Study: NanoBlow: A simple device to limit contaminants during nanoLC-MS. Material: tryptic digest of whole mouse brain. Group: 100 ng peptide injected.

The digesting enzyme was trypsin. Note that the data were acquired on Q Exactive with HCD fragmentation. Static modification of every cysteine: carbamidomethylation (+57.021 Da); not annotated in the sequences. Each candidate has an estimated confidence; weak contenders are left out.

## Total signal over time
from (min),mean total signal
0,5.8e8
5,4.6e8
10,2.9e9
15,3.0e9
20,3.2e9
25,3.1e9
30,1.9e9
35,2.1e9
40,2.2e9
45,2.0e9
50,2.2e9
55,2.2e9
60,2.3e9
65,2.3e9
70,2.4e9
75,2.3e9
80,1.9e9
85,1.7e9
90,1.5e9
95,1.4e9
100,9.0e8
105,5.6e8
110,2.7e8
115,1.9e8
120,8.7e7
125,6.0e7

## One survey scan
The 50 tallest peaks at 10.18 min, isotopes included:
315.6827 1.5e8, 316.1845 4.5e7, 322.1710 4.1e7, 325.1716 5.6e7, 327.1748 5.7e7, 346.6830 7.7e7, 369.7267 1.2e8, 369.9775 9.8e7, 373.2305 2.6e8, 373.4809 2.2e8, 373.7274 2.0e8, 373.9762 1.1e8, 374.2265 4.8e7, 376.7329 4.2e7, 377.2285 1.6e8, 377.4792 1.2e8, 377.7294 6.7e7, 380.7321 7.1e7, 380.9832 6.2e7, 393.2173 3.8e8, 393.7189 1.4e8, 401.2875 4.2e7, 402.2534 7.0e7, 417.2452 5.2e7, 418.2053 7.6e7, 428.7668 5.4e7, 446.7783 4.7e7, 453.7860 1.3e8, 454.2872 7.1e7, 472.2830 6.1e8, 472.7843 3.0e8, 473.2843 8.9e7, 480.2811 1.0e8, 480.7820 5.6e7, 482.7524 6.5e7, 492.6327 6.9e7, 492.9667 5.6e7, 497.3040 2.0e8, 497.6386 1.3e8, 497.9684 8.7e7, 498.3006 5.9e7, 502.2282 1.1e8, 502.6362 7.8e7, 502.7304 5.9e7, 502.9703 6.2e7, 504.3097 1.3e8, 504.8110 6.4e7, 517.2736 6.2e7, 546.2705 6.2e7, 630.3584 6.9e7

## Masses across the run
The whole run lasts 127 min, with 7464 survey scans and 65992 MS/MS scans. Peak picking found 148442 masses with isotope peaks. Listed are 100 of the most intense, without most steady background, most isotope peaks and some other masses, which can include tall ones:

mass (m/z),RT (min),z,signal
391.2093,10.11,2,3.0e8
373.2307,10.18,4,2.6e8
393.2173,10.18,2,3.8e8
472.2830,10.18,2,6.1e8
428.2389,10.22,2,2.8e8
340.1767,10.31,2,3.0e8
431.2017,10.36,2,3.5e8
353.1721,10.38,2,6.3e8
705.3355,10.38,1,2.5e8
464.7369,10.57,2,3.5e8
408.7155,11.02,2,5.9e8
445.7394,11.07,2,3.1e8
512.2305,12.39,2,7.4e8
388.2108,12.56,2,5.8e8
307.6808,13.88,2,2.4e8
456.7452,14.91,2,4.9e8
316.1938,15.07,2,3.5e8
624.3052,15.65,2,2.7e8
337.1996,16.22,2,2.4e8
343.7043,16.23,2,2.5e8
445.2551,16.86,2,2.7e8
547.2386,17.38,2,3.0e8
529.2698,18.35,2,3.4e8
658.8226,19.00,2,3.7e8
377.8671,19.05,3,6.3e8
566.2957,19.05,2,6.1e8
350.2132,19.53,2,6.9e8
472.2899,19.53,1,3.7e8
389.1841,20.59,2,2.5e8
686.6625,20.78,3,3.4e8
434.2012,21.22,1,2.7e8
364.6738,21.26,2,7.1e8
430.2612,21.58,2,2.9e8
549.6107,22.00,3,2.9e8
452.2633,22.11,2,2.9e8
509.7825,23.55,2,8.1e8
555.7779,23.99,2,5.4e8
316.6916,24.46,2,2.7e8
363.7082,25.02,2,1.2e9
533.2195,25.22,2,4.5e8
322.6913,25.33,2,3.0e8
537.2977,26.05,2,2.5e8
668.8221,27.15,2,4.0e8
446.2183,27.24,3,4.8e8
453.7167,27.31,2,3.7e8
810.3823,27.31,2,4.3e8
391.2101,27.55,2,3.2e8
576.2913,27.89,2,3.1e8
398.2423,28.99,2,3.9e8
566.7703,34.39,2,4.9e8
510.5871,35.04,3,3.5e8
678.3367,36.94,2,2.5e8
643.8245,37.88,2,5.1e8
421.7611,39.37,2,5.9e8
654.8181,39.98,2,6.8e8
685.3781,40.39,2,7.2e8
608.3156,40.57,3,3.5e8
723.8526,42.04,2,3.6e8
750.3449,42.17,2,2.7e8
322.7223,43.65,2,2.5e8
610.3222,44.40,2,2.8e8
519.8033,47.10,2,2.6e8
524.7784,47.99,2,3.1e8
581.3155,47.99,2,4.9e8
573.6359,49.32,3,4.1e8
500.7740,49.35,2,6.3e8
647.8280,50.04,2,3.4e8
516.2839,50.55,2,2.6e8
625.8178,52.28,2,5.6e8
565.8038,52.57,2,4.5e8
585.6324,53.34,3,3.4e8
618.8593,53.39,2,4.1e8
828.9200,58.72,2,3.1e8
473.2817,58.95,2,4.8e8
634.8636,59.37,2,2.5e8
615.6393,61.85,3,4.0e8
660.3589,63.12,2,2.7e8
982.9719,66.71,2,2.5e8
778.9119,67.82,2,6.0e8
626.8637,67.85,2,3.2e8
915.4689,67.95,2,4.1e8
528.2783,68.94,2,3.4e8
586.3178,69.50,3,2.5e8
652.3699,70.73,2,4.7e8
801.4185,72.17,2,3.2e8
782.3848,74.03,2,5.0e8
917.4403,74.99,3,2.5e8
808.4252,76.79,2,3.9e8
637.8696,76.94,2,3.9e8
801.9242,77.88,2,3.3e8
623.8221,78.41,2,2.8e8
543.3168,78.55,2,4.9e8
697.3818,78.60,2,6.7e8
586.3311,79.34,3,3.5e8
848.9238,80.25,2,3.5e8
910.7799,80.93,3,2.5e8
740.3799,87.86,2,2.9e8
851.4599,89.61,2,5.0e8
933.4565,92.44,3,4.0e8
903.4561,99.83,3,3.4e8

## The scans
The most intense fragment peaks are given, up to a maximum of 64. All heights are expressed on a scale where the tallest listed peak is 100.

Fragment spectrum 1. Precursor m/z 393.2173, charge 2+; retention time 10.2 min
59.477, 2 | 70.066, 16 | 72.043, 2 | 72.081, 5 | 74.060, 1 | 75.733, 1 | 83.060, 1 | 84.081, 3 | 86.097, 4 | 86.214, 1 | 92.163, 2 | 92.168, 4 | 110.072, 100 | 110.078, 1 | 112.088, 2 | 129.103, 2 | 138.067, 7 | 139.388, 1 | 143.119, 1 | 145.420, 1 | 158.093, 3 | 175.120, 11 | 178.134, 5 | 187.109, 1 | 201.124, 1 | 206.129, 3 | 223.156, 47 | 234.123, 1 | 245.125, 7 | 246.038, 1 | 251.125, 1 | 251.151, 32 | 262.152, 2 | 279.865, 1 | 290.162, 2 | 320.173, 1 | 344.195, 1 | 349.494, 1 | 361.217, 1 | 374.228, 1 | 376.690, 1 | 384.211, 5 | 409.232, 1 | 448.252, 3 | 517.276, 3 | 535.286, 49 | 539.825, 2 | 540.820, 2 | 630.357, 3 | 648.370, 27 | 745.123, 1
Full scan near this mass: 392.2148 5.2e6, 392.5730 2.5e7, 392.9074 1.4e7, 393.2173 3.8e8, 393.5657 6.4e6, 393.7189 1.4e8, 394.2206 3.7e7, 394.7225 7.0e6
Top hit: HLSSVSR, firm
Protein: Cytochrome b-c1 complex subunit 1, mitochondrial (Uqcrc1, Q9CZ13)
Fragment assignments: 72.081 Imm-V, 86.097 Imm-L/I, 110.072 Imm-H, 112.088 Imm-R-NH3, 158.093 y1-NH3, 175.120 y1, 187.109 int SV, 201.124 int LS, 223.156 a2, 245.125 y2-NH3, 251.151 b2, 262.152 y2, 320.173 b3-H2O, 344.195 y3-NH3, 361.217 y3, 384.211 prec-H2O 2+, 448.252 y4, 517.276 y5-H2O, 535.286 y5, 630.357 y6-H2O, 648.370 y6

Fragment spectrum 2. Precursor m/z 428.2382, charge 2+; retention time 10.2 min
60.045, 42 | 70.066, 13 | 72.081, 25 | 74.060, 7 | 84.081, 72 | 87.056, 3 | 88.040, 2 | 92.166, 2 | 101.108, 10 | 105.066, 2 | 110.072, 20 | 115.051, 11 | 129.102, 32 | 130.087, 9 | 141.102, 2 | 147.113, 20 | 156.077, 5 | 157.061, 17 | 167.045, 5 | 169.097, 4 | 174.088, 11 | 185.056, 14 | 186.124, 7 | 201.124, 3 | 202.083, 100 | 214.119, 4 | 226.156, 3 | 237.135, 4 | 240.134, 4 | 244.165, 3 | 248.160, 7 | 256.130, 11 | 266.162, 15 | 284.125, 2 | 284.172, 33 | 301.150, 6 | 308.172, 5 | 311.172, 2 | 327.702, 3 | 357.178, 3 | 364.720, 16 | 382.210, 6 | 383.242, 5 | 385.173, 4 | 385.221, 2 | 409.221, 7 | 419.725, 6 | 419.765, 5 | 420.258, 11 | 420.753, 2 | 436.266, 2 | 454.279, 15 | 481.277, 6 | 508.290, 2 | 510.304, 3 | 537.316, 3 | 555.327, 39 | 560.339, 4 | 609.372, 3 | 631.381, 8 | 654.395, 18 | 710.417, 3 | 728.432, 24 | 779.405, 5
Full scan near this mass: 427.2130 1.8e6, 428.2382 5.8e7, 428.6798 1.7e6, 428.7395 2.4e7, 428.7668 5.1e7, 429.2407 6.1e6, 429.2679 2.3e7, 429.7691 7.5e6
Top hit: SNVTAVHK, firm
Protein: Isocitrate dehydrogenase [NAD] subunit alpha, mitochondrial (Idh3a, Q9D6R2)
Fragment assignments: 60.045 a1, 72.081 Imm-V, 74.060 Imm-T, 84.081 Imm-K-NH3, 87.056 Imm-N, 101.108 Imm-K, 110.072 Imm-H, 129.102 y1-H2O, 130.087 y1-NH3, 147.113 y1, 174.088 a2, 185.056 b2-NH3, 186.124 int NV-CO, 201.124 int VT, 202.083 b2, 214.119 int NV, 237.135 int VH, 266.162 y2-H2O, 284.125 b3-NH3, 284.172 y2, 301.150 b3, 308.172 int AVH, 327.702 y6 2+, 383.242 y3, 385.173 b4-NH3, 409.221 int TAVH, 419.725 prec-NH3 2+, 436.266 y4-H2O, 454.279 y4, 537.316 y5-H2O, 555.327 y5, 654.395 y6
Further peaks fit a co-eluting peptide: KPAAAAVTK, 2+, precursor 428.77. Ions: 226.156 b2, 248.160 y2, 510.304 b6, 560.339 y6, 609.372 b7, 631.381 y7, 710.417 b8, 728.432 y8

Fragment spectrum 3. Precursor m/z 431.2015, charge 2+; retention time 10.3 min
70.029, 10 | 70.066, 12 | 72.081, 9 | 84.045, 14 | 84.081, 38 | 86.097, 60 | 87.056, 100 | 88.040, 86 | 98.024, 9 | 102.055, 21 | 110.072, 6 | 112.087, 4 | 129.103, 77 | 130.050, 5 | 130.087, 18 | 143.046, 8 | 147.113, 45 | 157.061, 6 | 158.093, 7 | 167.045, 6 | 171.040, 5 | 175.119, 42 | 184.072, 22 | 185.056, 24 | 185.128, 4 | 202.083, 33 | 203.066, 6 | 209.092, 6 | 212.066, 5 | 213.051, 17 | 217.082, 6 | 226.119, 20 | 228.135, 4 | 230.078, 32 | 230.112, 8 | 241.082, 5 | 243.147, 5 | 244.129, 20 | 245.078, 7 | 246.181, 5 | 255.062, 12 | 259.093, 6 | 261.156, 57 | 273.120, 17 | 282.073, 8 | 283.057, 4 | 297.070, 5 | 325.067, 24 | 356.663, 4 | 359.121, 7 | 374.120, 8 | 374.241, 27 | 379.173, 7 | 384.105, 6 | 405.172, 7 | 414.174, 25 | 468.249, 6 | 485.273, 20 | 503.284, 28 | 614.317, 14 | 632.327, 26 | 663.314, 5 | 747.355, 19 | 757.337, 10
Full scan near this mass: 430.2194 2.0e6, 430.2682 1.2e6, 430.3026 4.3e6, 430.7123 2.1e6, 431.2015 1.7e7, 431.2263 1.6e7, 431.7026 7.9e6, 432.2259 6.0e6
Top hit: NDEELNK, firm
Protein: Histone H2A type 2-B (H2ac21, Q64522) (or a close relative)
Fragment assignments: 84.045 Imm-E-H2O, 84.081 Imm-K-NH3, 86.097 Imm-L/I, 87.056 a1, 88.040 Imm-D, 102.055 Imm-E, 129.103 y1-H2O, 130.087 y1-NH3, 147.113 y1, 202.083 a2, 212.066 b2-H2O, 213.051 b2-NH3, 217.082 int DE-CO, 228.135 int LN, 230.078 b2, 241.082 int EE-H2O, 243.147 y2-H2O, 244.129 y2-NH3, 245.078 int DE, 259.093 int EE, 261.156 y2, 359.121 b3, 374.120 int DEE, 374.241 y3, 485.273 y4-H2O, 503.284 y4, 614.317 y5-H2O, 632.327 y5, 747.355 y6

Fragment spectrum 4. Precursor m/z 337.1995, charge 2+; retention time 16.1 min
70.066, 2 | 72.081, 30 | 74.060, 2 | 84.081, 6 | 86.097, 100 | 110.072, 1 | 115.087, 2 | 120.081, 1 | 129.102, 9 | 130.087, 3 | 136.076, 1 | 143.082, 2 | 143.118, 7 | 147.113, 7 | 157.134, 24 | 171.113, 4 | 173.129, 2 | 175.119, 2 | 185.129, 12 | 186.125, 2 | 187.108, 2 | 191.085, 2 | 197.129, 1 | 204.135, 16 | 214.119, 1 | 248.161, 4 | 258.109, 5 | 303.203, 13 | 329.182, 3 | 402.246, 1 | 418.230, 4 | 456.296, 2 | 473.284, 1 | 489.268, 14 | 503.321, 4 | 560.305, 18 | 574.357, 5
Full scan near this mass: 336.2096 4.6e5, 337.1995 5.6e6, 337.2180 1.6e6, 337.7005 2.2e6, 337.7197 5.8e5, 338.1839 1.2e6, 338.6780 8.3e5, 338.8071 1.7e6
Top hit: LAADVGK, firm
Protein: ADP/ATP translocase 2 (Slc25a5, P51881) (or a close relative)
Fragment assignments: 72.081 Imm-V, 84.081 Imm-K-NH3, 86.097 Imm-L/I, 115.087 int AA-CO, 129.102 y1-H2O, 130.087 y1-NH3, 143.082 int AA, 147.113 y1, 157.134 a2, 185.129 b2, 186.125 y2-H2O, 187.108 y2-NH3, 204.135 y2, 258.109 int AAD, 303.203 y3, 418.230 y4, 489.268 y5, 560.305 y6

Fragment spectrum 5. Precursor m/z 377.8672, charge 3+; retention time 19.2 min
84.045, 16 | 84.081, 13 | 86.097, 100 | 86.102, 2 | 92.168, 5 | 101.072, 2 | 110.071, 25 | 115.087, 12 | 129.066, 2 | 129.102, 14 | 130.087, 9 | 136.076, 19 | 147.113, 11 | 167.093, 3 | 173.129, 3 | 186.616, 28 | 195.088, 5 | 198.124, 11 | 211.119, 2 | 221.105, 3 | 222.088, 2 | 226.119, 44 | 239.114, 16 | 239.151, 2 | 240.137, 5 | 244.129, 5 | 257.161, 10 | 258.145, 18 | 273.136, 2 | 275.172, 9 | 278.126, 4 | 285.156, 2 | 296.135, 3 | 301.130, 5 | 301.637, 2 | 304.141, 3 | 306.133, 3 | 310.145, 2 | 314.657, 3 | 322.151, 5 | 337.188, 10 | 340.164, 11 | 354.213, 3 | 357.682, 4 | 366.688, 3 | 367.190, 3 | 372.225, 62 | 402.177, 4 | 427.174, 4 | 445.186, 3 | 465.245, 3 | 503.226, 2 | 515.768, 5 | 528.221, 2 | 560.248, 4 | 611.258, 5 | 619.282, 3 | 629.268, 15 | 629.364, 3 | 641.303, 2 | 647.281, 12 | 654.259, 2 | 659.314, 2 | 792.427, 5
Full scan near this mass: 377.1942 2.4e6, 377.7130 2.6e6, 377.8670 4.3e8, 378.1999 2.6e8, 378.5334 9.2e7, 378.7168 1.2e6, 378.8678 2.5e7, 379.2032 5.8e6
Top hit: TTHYGSLPQK, firm
Protein: Isoform 4 of Myelin basic protein (Mbp, P04370-4) (or a close relative)
Fragment assignments: 84.045 Imm-Q-NH3, 84.081 Imm-K-NH3, 86.097 Imm-L/I, 101.072 Imm-Q, 110.071 Imm-H, 129.102 y1-H2O, 130.087 y1-NH3, 136.076 Imm-Y, 147.113 y1, 186.616 y3 2+, 198.124 int PQ-CO, 211.119 int TH-CO, 221.105 int TH-H2O, 226.119 int PQ, 239.114 int TH, 257.161 y2-H2O, 258.145 y2-NH3, 273.136 int HY-CO, 275.172 y2, 301.130 int HY, 322.151 b3-H2O, 340.164 b3, 354.213 y3-H2O, 372.225 y3, 402.177 int THY, 445.186 int HYGS, 465.245 y8 2+, 503.226 b4, 515.768 y9 2+, 560.248 b5, 619.282 a6, 629.268 b6-H2O, 629.364 y6, 647.281 b6, 792.427 y7

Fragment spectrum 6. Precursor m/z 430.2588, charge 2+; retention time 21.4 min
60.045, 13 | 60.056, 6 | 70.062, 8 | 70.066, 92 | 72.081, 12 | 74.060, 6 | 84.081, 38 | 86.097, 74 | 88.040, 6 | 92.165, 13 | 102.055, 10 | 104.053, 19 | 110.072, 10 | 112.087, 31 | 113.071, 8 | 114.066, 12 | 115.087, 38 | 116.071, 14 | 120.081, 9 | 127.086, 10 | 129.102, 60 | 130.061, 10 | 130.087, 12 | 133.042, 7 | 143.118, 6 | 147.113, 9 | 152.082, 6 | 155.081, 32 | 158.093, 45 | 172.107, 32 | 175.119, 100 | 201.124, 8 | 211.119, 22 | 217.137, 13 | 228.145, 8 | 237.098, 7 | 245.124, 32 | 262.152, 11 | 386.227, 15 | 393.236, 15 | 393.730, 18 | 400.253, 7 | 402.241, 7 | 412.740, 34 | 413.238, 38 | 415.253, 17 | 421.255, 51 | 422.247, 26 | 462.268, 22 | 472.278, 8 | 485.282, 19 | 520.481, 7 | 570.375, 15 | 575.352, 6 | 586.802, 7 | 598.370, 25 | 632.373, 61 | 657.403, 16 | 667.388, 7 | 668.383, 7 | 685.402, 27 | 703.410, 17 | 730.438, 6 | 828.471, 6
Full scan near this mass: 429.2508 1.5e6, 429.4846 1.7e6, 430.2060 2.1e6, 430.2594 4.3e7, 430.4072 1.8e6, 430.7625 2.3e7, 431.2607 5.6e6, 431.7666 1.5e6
Top hit: RAIGSLSR, firm
Protein: Trifunctional enzyme subunit alpha, mitochondrial (Hadha, Q8BMS1)
Fragment assignments: 60.045 Imm-S, 86.097 Imm-L/I, 112.087 Imm-R-NH3, 158.093 y1-NH3, 175.119 y1, 211.119 b2-NH3, 228.145 b2, 245.124 y2-NH3, 262.152 y2, 421.255 prec-H2O 2+, 462.268 y4, 485.282 b5, 570.375 a6, 598.370 b6, 632.373 y6, 657.403 a7, 667.388 b7-H2O, 668.383 b7-NH3, 685.402 b7, 703.410 y7

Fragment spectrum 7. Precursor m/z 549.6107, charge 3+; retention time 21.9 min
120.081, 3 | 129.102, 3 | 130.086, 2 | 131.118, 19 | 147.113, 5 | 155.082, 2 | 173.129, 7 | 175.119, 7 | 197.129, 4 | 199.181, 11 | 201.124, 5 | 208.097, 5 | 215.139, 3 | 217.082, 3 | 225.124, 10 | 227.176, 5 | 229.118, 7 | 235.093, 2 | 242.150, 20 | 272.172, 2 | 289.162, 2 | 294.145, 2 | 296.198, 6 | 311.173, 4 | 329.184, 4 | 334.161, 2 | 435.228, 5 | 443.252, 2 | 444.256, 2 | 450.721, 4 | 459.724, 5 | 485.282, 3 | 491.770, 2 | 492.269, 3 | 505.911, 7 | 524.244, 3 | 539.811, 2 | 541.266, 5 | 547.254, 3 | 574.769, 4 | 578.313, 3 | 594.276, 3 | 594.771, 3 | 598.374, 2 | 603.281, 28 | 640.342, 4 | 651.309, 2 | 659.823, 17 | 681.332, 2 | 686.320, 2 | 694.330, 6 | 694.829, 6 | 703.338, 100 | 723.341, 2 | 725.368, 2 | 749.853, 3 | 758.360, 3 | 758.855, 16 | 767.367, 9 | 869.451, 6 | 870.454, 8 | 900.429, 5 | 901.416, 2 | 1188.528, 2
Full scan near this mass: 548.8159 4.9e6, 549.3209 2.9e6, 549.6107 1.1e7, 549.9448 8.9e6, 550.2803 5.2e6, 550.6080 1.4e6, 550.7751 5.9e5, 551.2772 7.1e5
Top hit: LQSIGTENTEENRR, firm
Protein: Fructose-bisphosphate aldolase A (Aldoa, P05064)
Fragment assignments: 173.129 int SI-CO, 175.119 y1, 201.124 int SI, 225.124 b2-NH3, 242.150 b2, 311.173 b3-H2O, 329.184 b3, 450.721 y7-H2O 2+, 459.724 y7 2+, 524.244 y8 2+, 574.769 y9 2+, 594.276 y10-H2O 2+, 594.771 y10-NH3 2+, 603.281 y10 2+, 651.309 y11-NH3 2+, 659.823 y11 2+, 686.320 y5-NH3, 694.330 y12-H2O 2+, 694.829 y12-NH3 2+, 758.360 y13-H2O 2+, 758.855 y13-NH3 2+, 767.367 y13 2+, 900.429 y7-H2O, 901.416 y7-NH3, 1188.528 y10-NH3

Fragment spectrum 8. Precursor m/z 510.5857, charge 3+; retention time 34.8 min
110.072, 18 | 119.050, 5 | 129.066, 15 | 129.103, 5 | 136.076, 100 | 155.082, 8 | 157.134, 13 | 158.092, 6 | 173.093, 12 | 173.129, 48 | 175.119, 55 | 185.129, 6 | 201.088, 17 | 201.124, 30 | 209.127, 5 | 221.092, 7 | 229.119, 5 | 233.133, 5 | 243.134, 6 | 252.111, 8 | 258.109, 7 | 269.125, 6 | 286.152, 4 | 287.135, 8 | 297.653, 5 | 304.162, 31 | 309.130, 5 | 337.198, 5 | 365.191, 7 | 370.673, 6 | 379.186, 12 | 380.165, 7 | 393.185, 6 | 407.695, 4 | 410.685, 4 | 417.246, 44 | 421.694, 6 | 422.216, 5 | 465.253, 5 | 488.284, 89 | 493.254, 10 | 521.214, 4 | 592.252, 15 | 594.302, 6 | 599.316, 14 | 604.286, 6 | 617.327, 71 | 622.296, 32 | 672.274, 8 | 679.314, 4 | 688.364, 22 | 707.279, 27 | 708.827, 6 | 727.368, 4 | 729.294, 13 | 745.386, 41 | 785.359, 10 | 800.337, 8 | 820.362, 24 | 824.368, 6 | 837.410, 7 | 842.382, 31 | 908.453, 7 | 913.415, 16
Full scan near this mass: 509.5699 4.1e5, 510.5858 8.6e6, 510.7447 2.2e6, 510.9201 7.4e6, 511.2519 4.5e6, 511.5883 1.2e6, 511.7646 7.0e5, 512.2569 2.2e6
Top hit: IGGHGAEYGAEALER, firm
Protein: Alpha globin 1 (Hba-a1, Q91VB8)
Fragment assignments: 110.072 Imm-H, 129.066 int GA, 136.076 Imm-Y, 157.134 int AL-CO, 158.092 y1-NH3, 173.093 int AE-CO, 175.119 y1, 185.129 int AL, 201.088 int AE, 209.127 y3 2+, 221.092 int YG, 243.134 int LE, 252.111 int GGH, 258.109 int GAE, 286.152 y2-H2O, 287.135 y2-NH3, 304.162 y2, 309.130 int GGHG, 337.198 a4, 365.191 b4, 393.185 b8 2+, 417.246 y3, 421.694 b9 2+, 422.216 b5, 488.284 y4, 493.254 b6, 594.302 a7, 599.316 y5-H2O, 604.286 b7-H2O, 617.327 y5, 622.296 b7, 688.364 y6, 708.827 y14 2+, 727.368 y7-H2O, 745.386 y7, 785.359 b8, 824.368 b9-H2O, 842.382 b9, 908.453 y8, 913.415 b10
Further peaks fit a co-eluting peptide: SLLDACEGR, 2+, precursor 510.74. Ions: 201.124 b2, 521.214 y4, 592.252 y5, 707.279 y6, 820.362 y7

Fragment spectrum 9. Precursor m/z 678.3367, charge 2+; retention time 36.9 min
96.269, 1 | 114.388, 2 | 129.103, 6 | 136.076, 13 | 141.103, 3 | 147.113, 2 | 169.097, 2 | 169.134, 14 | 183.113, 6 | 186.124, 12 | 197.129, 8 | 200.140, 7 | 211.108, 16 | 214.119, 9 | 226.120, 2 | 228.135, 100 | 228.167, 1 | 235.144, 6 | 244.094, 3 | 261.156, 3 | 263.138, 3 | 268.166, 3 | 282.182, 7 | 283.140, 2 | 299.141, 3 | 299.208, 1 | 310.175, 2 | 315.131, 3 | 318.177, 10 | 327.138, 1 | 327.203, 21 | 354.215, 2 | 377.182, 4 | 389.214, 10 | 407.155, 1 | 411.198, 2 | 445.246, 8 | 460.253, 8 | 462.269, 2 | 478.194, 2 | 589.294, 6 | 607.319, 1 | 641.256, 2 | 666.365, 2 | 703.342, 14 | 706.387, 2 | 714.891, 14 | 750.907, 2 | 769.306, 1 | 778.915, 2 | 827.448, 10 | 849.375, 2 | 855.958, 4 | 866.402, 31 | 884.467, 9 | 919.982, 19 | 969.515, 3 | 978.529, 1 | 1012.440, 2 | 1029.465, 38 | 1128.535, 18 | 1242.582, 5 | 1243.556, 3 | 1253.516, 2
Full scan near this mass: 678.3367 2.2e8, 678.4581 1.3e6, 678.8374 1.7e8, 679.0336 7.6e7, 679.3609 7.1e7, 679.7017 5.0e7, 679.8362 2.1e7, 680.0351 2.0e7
Top hit: INVYYNEAAGNK, firm
Protein: Tubulin beta-2A chain (Tubb2a, Q7TMM9)
Fragment assignments: 129.103 y1-H2O, 136.076 Imm-Y, 147.113 y1, 186.124 int NV-CO, 200.140 a2, 211.108 b2-NH3, 214.119 int NV, 228.135 b2, 235.144 int VY-CO, 244.094 int NE, 261.156 y2, 263.138 int VY, 299.208 a3, 310.175 b3-NH3, 315.131 int NEA, 318.177 y3, 327.203 b3, 377.182 int NVY, 389.214 y4, 407.155 int YNE, 460.253 y5, 478.194 int YNEA, 589.294 y6, 703.342 y7, 849.375 y8-NH3, 866.402 y8, 1012.440 y9-NH3, 1029.465 y9, 1128.535 y10, 1242.582 y11

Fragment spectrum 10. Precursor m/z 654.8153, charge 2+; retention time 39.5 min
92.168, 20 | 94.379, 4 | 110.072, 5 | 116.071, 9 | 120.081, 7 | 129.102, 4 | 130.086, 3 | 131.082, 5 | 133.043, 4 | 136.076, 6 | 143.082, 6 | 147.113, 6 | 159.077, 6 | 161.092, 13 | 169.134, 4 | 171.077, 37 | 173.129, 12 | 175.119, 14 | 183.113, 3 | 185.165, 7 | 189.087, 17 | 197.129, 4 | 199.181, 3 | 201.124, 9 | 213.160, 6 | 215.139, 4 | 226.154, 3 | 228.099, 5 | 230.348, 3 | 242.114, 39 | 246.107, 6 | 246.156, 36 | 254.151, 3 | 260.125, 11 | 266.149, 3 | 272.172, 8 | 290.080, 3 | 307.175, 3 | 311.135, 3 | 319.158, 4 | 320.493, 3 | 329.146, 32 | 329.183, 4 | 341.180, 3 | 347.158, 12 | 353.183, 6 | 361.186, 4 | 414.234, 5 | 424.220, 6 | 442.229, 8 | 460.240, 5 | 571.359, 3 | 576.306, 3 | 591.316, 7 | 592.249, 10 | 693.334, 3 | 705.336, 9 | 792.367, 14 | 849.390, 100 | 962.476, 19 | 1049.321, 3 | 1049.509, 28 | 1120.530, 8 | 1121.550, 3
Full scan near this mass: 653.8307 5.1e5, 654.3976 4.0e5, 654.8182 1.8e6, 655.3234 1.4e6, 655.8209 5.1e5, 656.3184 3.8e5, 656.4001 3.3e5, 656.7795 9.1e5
Top hit: TSASIGSLCADAR, firm
Protein: Myelin proteolipid protein (Plp1, P60202)
Fragment assignments: 131.082 int SA-CO, 133.043 Imm-C(cam), 159.077 int SA, 161.092 a2, 171.077 b2-H2O, 173.129 int SI-CO, 175.119 y1, 183.113 int SI-H2O, 189.087 b2, 201.124 int SI, 228.099 int SAS-H2O, 242.114 b3-H2O, 246.107 int SAS, 246.156 y2, 260.125 b3, 329.146 b4-H2O, 329.183 int ASIG, 347.158 b4, 361.186 y3, 442.229 b5-H2O, 460.240 b5, 592.249 y5, 705.336 y6, 792.367 y7, 849.390 y8, 962.476 y9, 1049.509 y10, 1120.530 y11

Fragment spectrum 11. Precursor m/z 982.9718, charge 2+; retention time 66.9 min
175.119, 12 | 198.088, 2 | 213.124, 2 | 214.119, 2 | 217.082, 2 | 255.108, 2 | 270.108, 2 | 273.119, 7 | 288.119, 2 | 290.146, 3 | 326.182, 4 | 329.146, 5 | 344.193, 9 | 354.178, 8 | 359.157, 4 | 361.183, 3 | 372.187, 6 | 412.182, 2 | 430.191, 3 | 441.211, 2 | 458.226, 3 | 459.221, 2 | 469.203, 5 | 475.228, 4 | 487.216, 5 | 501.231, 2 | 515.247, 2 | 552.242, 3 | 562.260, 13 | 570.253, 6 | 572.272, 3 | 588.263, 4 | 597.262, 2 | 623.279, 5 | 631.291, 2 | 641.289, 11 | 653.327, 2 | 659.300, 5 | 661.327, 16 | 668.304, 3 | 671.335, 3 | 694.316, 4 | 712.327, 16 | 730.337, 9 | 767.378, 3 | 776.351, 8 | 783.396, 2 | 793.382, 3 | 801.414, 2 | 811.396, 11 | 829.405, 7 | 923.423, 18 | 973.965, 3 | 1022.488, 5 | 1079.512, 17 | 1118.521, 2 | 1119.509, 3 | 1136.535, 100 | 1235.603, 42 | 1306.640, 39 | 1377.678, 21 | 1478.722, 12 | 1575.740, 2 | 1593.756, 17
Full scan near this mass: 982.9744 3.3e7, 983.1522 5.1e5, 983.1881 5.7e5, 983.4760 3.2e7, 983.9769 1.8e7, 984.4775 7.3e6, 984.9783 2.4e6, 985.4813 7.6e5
Top hit: GTGGVDTAAVGGVFDVSNADR, firm
Protein: Creatine kinase B-type (Ckb, Q04447)
Fragment assignments: 175.119 y1, 198.088 b3-H2O, 214.119 int GGV, 217.082 int DT, 255.108 b4-H2O, 270.108 int DTA-H2O, 273.119 b4, 288.119 int DTA, 290.146 y2, 329.146 int GGVD, 344.193 a5, 354.178 b5-H2O, 359.157 int DTAA, 361.183 y3, 372.187 b5, 459.221 a6, 469.203 b6-H2O, 475.228 y4, 487.216 b6, 562.260 y5, 570.253 b7-H2O, 588.263 b7, 641.289 b8-H2O, 659.300 b8, 661.327 y6, 712.327 b9-H2O, 730.337 b9, 776.351 y7, 801.414 a10, 811.396 b10-H2O, 829.405 b10, 923.423 y8, 973.965 prec-H2O 2+, 1022.488 y9, 1079.512 y10, 1118.521 y11-H2O, 1119.509 y11-NH3, 1136.535 y11, 1235.603 y12, 1306.640 y13, 1377.678 y14, 1478.722 y15, 1575.740 y16-H2O, 1593.756 y16

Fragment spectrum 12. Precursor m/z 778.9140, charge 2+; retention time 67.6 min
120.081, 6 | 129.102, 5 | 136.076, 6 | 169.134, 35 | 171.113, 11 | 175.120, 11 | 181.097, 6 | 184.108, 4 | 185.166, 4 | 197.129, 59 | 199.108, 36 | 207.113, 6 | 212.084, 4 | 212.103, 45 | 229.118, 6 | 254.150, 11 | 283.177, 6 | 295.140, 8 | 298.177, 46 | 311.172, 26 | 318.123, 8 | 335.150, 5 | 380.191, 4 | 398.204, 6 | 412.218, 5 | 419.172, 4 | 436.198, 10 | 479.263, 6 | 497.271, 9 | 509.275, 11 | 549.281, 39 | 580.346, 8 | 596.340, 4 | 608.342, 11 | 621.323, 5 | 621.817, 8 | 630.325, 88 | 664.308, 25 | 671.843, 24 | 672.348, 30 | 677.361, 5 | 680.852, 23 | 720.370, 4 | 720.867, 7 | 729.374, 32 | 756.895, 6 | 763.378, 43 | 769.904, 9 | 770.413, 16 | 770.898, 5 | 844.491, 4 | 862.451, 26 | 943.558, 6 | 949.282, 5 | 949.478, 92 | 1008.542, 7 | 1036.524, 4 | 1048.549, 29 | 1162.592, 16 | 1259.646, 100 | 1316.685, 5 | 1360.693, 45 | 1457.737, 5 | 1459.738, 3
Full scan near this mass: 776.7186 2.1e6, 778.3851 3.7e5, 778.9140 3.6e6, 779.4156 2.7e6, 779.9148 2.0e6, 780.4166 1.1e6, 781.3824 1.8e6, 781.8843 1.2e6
Top hit: VPTPNVSVVDLTCR, firm
Protein: Glyceraldehyde-3-phosphate dehydrogenase (Gapdh, P16858) (or a close relative)
Fragment assignments: 169.134 a2, 171.113 int PT-CO, 175.120 y1, 181.097 int PT-H2O, 184.108 int PN-CO, 197.129 b2, 199.108 int PT, 212.103 int PN, 229.118 int DL, 298.177 b3, 311.172 int PNV, 318.123 y2-NH3, 335.150 y2, 398.204 int PNVS, 412.218 int TPNV, 419.172 y3-NH3, 436.198 y3, 497.271 int PNVSV, 509.275 b5, 549.281 y4, 580.346 a6, 596.340 int PNVSVV, 608.342 b6, 621.323 y11-H2O 2+, 621.817 y11-NH3 2+, 630.325 y11 2+, 664.308 y5, 671.843 y12-H2O 2+, 672.348 y12-H2O 2+ isotope, 677.361 b7-H2O, 680.852 y12 2+, 720.370 y13-H2O 2+, 720.867 y13-NH3 2+, 729.374 y13 2+, 763.378 y6, 769.904 prec-H2O 2+, 770.413 prec-H2O 2+ isotope, 862.451 y7, 949.478 y8, 1008.542 b10, 1048.549 y9, 1162.592 y10, 1259.646 y11, 1360.693 y12, 1457.737 y13

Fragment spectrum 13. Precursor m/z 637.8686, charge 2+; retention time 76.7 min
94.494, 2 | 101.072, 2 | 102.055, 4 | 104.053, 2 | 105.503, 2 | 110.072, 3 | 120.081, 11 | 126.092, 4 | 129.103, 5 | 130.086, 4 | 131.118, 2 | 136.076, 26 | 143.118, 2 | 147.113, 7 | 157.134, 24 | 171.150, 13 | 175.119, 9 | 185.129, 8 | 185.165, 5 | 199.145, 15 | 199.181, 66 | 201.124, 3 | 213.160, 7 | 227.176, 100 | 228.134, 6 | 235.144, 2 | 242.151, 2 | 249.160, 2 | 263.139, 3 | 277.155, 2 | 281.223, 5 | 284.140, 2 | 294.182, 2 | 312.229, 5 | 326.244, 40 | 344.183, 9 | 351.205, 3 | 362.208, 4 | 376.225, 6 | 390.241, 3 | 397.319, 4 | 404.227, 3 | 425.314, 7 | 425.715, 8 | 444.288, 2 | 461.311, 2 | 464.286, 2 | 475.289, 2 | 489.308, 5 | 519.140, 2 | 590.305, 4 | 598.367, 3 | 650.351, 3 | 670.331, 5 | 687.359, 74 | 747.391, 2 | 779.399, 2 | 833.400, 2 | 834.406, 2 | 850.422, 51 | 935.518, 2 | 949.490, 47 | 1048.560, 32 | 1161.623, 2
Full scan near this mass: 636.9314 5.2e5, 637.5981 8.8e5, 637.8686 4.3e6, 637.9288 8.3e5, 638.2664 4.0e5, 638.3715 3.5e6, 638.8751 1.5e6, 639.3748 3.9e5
Top hit: LLVVYPWTQR, firm
Protein: Hemoglobin subunit beta-1 (Hbb-b1, P02088) (or a close relative)
Fragment assignments: 101.072 Imm-Q, 136.076 Imm-Y, 171.150 int VV-CO, 175.119 y1, 185.165 int LV-CO, 199.145 int VV, 199.181 a2, 213.160 int LV, 227.176 b2, 235.144 int VY-CO, 263.139 int VY, 284.140 int PW, 312.229 int LVV, 326.244 b3, 344.183 y5 2+, 362.208 int VVY, 397.319 a4, 404.227 y3, 425.314 b4, 425.715 y6 2+, 475.289 int LVVY, 590.305 y4, 670.331 y5-NH3, 687.359 y5, 833.400 y6-NH3, 850.422 y6, 949.490 y7, 1048.560 y8

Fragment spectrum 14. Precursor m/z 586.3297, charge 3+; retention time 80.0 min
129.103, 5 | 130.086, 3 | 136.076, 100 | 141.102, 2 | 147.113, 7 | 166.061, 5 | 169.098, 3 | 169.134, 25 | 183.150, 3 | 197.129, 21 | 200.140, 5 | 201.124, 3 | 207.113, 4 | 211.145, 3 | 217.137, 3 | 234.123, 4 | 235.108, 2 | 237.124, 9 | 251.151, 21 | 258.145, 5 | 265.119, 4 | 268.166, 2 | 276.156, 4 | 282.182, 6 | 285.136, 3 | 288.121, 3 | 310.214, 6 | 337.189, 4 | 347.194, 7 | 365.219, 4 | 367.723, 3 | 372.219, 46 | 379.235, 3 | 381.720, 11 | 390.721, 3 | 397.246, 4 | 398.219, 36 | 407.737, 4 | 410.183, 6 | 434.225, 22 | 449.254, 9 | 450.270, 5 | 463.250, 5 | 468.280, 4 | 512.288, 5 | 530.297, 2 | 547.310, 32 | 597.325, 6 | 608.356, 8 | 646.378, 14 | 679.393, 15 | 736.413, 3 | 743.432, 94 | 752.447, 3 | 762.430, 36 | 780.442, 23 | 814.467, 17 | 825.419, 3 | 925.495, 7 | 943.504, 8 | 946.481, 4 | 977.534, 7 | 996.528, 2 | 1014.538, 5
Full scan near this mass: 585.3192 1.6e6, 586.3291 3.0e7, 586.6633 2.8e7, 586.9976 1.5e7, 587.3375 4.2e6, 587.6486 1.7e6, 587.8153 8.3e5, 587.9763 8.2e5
Top hit: IHFPLATYAPVISAEK, firm
Protein: Tubulin alpha-1A chain (Tuba1a, P68369) (or a close relative)
Fragment assignments: 129.103 y1-H2O, 130.086 y1-NH3, 136.076 Imm-Y, 141.102 int AP-CO, 147.113 y1, 169.098 int AP, 169.134 int PV-CO, 183.150 int PL-CO, 197.129 int PV, 201.124 int IS, 207.113 int YA-CO, 211.145 int PL, 235.108 int YA, 237.124 int TY-CO, 251.151 b2, 258.145 y2-H2O, 265.119 int TY, 268.166 int APV, 276.156 y2, 282.182 int PLA, 285.136 int HF, 288.121 int SAE, 310.214 int PVI, 347.194 y3, 372.219 y7 2+, 381.720 b7-H2O 2+, 390.721 b7 2+, 397.246 int PVIS, 398.219 b3, 407.737 y8 2+, 434.225 y4, 463.250 b8-H2O 2+, 468.280 int PVISA, 547.310 y5, 597.325 int PVISAE, 608.356 b5, 646.378 y6, 679.393 b6, 743.432 y7, 752.447 a7, 762.430 b7-H2O, 780.442 b7, 814.467 y8, 925.495 b8-H2O, 943.504 b8, 977.534 y9, 996.528 b9-H2O, 1014.538 b9

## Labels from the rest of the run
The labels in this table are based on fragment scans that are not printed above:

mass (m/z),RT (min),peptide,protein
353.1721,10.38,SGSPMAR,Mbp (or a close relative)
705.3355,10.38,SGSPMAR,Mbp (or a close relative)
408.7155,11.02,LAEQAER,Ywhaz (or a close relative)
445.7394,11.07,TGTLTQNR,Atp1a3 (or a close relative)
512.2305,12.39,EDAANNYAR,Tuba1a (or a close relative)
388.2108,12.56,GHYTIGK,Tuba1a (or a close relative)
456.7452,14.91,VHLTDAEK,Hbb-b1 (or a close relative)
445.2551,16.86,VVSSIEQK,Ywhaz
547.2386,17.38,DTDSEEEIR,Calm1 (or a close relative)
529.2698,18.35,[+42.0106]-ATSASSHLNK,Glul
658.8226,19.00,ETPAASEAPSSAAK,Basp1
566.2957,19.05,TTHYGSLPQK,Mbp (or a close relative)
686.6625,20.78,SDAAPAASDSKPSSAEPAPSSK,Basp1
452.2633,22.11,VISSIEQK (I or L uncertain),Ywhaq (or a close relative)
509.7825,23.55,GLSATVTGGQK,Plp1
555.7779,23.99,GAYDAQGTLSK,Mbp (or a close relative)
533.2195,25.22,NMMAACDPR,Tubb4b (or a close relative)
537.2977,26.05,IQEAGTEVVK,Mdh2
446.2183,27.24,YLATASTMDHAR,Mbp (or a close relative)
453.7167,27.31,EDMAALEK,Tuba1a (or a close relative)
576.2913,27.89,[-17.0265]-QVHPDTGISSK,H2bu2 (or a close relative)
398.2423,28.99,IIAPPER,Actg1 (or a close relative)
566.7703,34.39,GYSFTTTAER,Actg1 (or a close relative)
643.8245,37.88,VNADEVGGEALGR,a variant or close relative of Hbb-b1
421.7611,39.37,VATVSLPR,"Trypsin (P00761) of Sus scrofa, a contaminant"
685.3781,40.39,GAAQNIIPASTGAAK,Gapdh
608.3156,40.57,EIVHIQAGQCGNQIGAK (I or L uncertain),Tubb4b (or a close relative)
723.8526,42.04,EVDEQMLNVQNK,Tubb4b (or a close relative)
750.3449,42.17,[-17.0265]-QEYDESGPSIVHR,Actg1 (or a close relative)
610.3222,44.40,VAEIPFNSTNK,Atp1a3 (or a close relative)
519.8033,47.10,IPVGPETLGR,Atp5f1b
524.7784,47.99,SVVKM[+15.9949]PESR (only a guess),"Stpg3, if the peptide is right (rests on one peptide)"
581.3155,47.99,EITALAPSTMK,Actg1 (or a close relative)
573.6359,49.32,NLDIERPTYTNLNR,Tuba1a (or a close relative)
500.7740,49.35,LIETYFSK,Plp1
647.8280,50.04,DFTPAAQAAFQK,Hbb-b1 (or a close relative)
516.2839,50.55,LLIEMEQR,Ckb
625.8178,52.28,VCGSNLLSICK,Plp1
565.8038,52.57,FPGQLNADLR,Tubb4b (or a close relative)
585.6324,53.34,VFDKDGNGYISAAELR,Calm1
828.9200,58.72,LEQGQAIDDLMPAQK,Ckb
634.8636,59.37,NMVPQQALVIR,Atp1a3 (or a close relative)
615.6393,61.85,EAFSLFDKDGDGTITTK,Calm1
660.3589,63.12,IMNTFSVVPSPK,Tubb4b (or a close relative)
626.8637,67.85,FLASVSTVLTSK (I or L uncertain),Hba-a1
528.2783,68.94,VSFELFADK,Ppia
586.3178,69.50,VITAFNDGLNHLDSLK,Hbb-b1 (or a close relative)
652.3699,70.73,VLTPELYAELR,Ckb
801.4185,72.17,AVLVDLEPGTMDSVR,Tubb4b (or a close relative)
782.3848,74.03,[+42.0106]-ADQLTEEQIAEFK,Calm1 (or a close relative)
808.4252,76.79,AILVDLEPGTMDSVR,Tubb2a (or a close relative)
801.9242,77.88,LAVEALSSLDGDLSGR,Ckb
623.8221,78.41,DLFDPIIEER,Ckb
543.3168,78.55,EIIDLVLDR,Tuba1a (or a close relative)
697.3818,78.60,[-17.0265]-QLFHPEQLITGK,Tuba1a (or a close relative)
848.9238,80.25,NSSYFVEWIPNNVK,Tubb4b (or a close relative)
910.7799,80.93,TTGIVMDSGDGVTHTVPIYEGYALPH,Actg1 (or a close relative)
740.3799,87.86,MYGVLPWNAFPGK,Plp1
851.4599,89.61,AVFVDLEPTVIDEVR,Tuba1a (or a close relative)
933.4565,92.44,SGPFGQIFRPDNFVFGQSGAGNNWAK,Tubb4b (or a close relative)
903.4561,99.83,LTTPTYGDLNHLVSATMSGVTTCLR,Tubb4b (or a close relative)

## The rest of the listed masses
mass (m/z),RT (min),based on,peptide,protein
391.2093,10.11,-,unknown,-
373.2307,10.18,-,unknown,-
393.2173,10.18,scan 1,HLSSVSR,Uqcrc1
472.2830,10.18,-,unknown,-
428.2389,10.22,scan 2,SNVTAVHK,Idh3a
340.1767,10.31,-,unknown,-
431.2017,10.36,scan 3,NDEELNK,H2ac21 (or a close relative)
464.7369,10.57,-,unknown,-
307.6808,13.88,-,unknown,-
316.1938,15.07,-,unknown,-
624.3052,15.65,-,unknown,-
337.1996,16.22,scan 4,LAADVGK,Slc25a5 (or a close relative)
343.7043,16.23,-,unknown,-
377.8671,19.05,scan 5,TTHYGSLPQK,Mbp (or a close relative)
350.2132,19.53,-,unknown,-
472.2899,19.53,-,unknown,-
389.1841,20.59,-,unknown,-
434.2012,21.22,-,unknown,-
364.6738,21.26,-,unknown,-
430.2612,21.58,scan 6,RAIGSLSR,Hadha
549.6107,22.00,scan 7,LQSIGTENTEENRR,Aldoa
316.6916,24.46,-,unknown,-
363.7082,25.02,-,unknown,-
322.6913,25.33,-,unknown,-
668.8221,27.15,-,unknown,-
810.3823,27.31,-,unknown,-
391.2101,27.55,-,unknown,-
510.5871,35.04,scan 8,IGGHGAEYGAEALER,Hba-a1
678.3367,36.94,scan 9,INVYYNEAAGNK,Tubb2a
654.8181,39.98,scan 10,TSASIGSLCADAR,Plp1
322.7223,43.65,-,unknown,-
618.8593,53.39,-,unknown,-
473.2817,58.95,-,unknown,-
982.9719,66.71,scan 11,GTGGVDTAAVGGVFDVSNADR,Ckb
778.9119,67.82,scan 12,VPTPNVSVVDLTCR,Gapdh (or a close relative)
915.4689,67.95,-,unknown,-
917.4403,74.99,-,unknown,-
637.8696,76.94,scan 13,LLVVYPWTQR,Hbb-b1 (or a close relative)
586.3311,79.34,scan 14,IHFPLATYAPVISAEK,Tuba1a (or a close relative)

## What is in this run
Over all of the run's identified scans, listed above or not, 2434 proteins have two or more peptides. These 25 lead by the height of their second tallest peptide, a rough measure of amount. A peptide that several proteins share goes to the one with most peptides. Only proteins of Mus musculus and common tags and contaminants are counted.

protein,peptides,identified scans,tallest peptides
"Actin, cytoplasmic 2 (Actg1, P63260)",31,182,9.8e8 9.5e8 7.2e8
"Isoform 4 of Myelin basic protein (Mbp, P04370-4)",21,118,1.1e9 8.2e8 6.3e8
"Myelin proteolipid protein (Plp1, P60202)",9,42,8.1e8 6.8e8 6.3e8
"Tubulin alpha-1A chain (Tuba1a, P68369) (or a close relative)",37,241,7.4e8 6.7e8 6.4e8
"Glyceraldehyde-3-phosphate dehydrogenase (Gapdh, P16858)",26,95,7.2e8 6.0e8 2.9e8
"Hemoglobin subunit beta-1 (Hbb-b1, P02088)",22,99,5.1e8 4.9e8 3.9e8
"Tubulin beta-4B chain (Tubb4b, P68372)",45,317,6.1e8 4.5e8 4.5e8
"Trypsin (P00761, Sus scrofa), a common contaminant",6,9,5.9e8 4.4e8 7.3e7
"Calmodulin-1 (Calm1, P0DP26)",14,53,5.0e8 4.0e8 3.4e8
"14-3-3 protein zeta/delta (Ywhaz, P63101)",20,78,5.9e8 3.5e8 3.2e8
"Histone H2A type 2-B (H2ac21, Q64522)",5,12,5.0e8 3.5e8 2.2e8
"Brain acid soluble protein 1 (Basp1, Q91XV3)",21,39,3.7e8 3.4e8 2.3e8
"Creatine kinase B-type (Ckb, Q04447)",27,167,4.7e8 3.3e8 3.1e8
"Alpha globin 1 (Hba-a1, Q91VB8)",14,55,3.5e8 3.2e8 2.4e8
"H2B.U histone 2 (H2bu2, Q9D2U9) (or a close relative)",7,44,5.9e8 3.1e8 8.5e7
"Sodium/potassium-transporting ATPase subunit alpha-3 (Atp1a3, Q6PIC6)",62,199,3.1e8 3.0e8 2.8e8
"Tubulin beta-2A chain (Tubb2a, Q7TMM9)",13,59,3.9e8 2.5e8 2.2e8
"ATP synthase F(1) complex catalytic subunit beta, mitochondrial (Atp5f1b, P56480)",31,118,2.6e8 2.3e8 2.2e8
"ATP synthase F(1) complex subunit alpha, mitochondrial (Atp5f1a, Q03265)",35,88,2.4e8 2.3e8 2.1e8
"2',3'-cyclic-nucleotide 3'-phosphodiesterase (Cnp, P16330)",37,68,2.3e8 2.3e8 2.0e8
"ADP/ATP translocase 2 (Slc25a5, P51881)",22,45,2.4e8 2.2e8 2.2e8
"Pyruvate kinase PKM (Pkm, P52480)",40,79,3.4e8 2.1e8 1.7e8
"Fructose-bisphosphate aldolase A (Aldoa, P05064)",33,79,2.9e8 2.1e8 1.7e8
"Malate dehydrogenase, mitochondrial (Mdh2, P08249)",20,35,2.5e8 2.0e8 1.8e8
"Histone H4 (H4c1, P62806)",8,16,2.0e8 2.0e8 1.8e8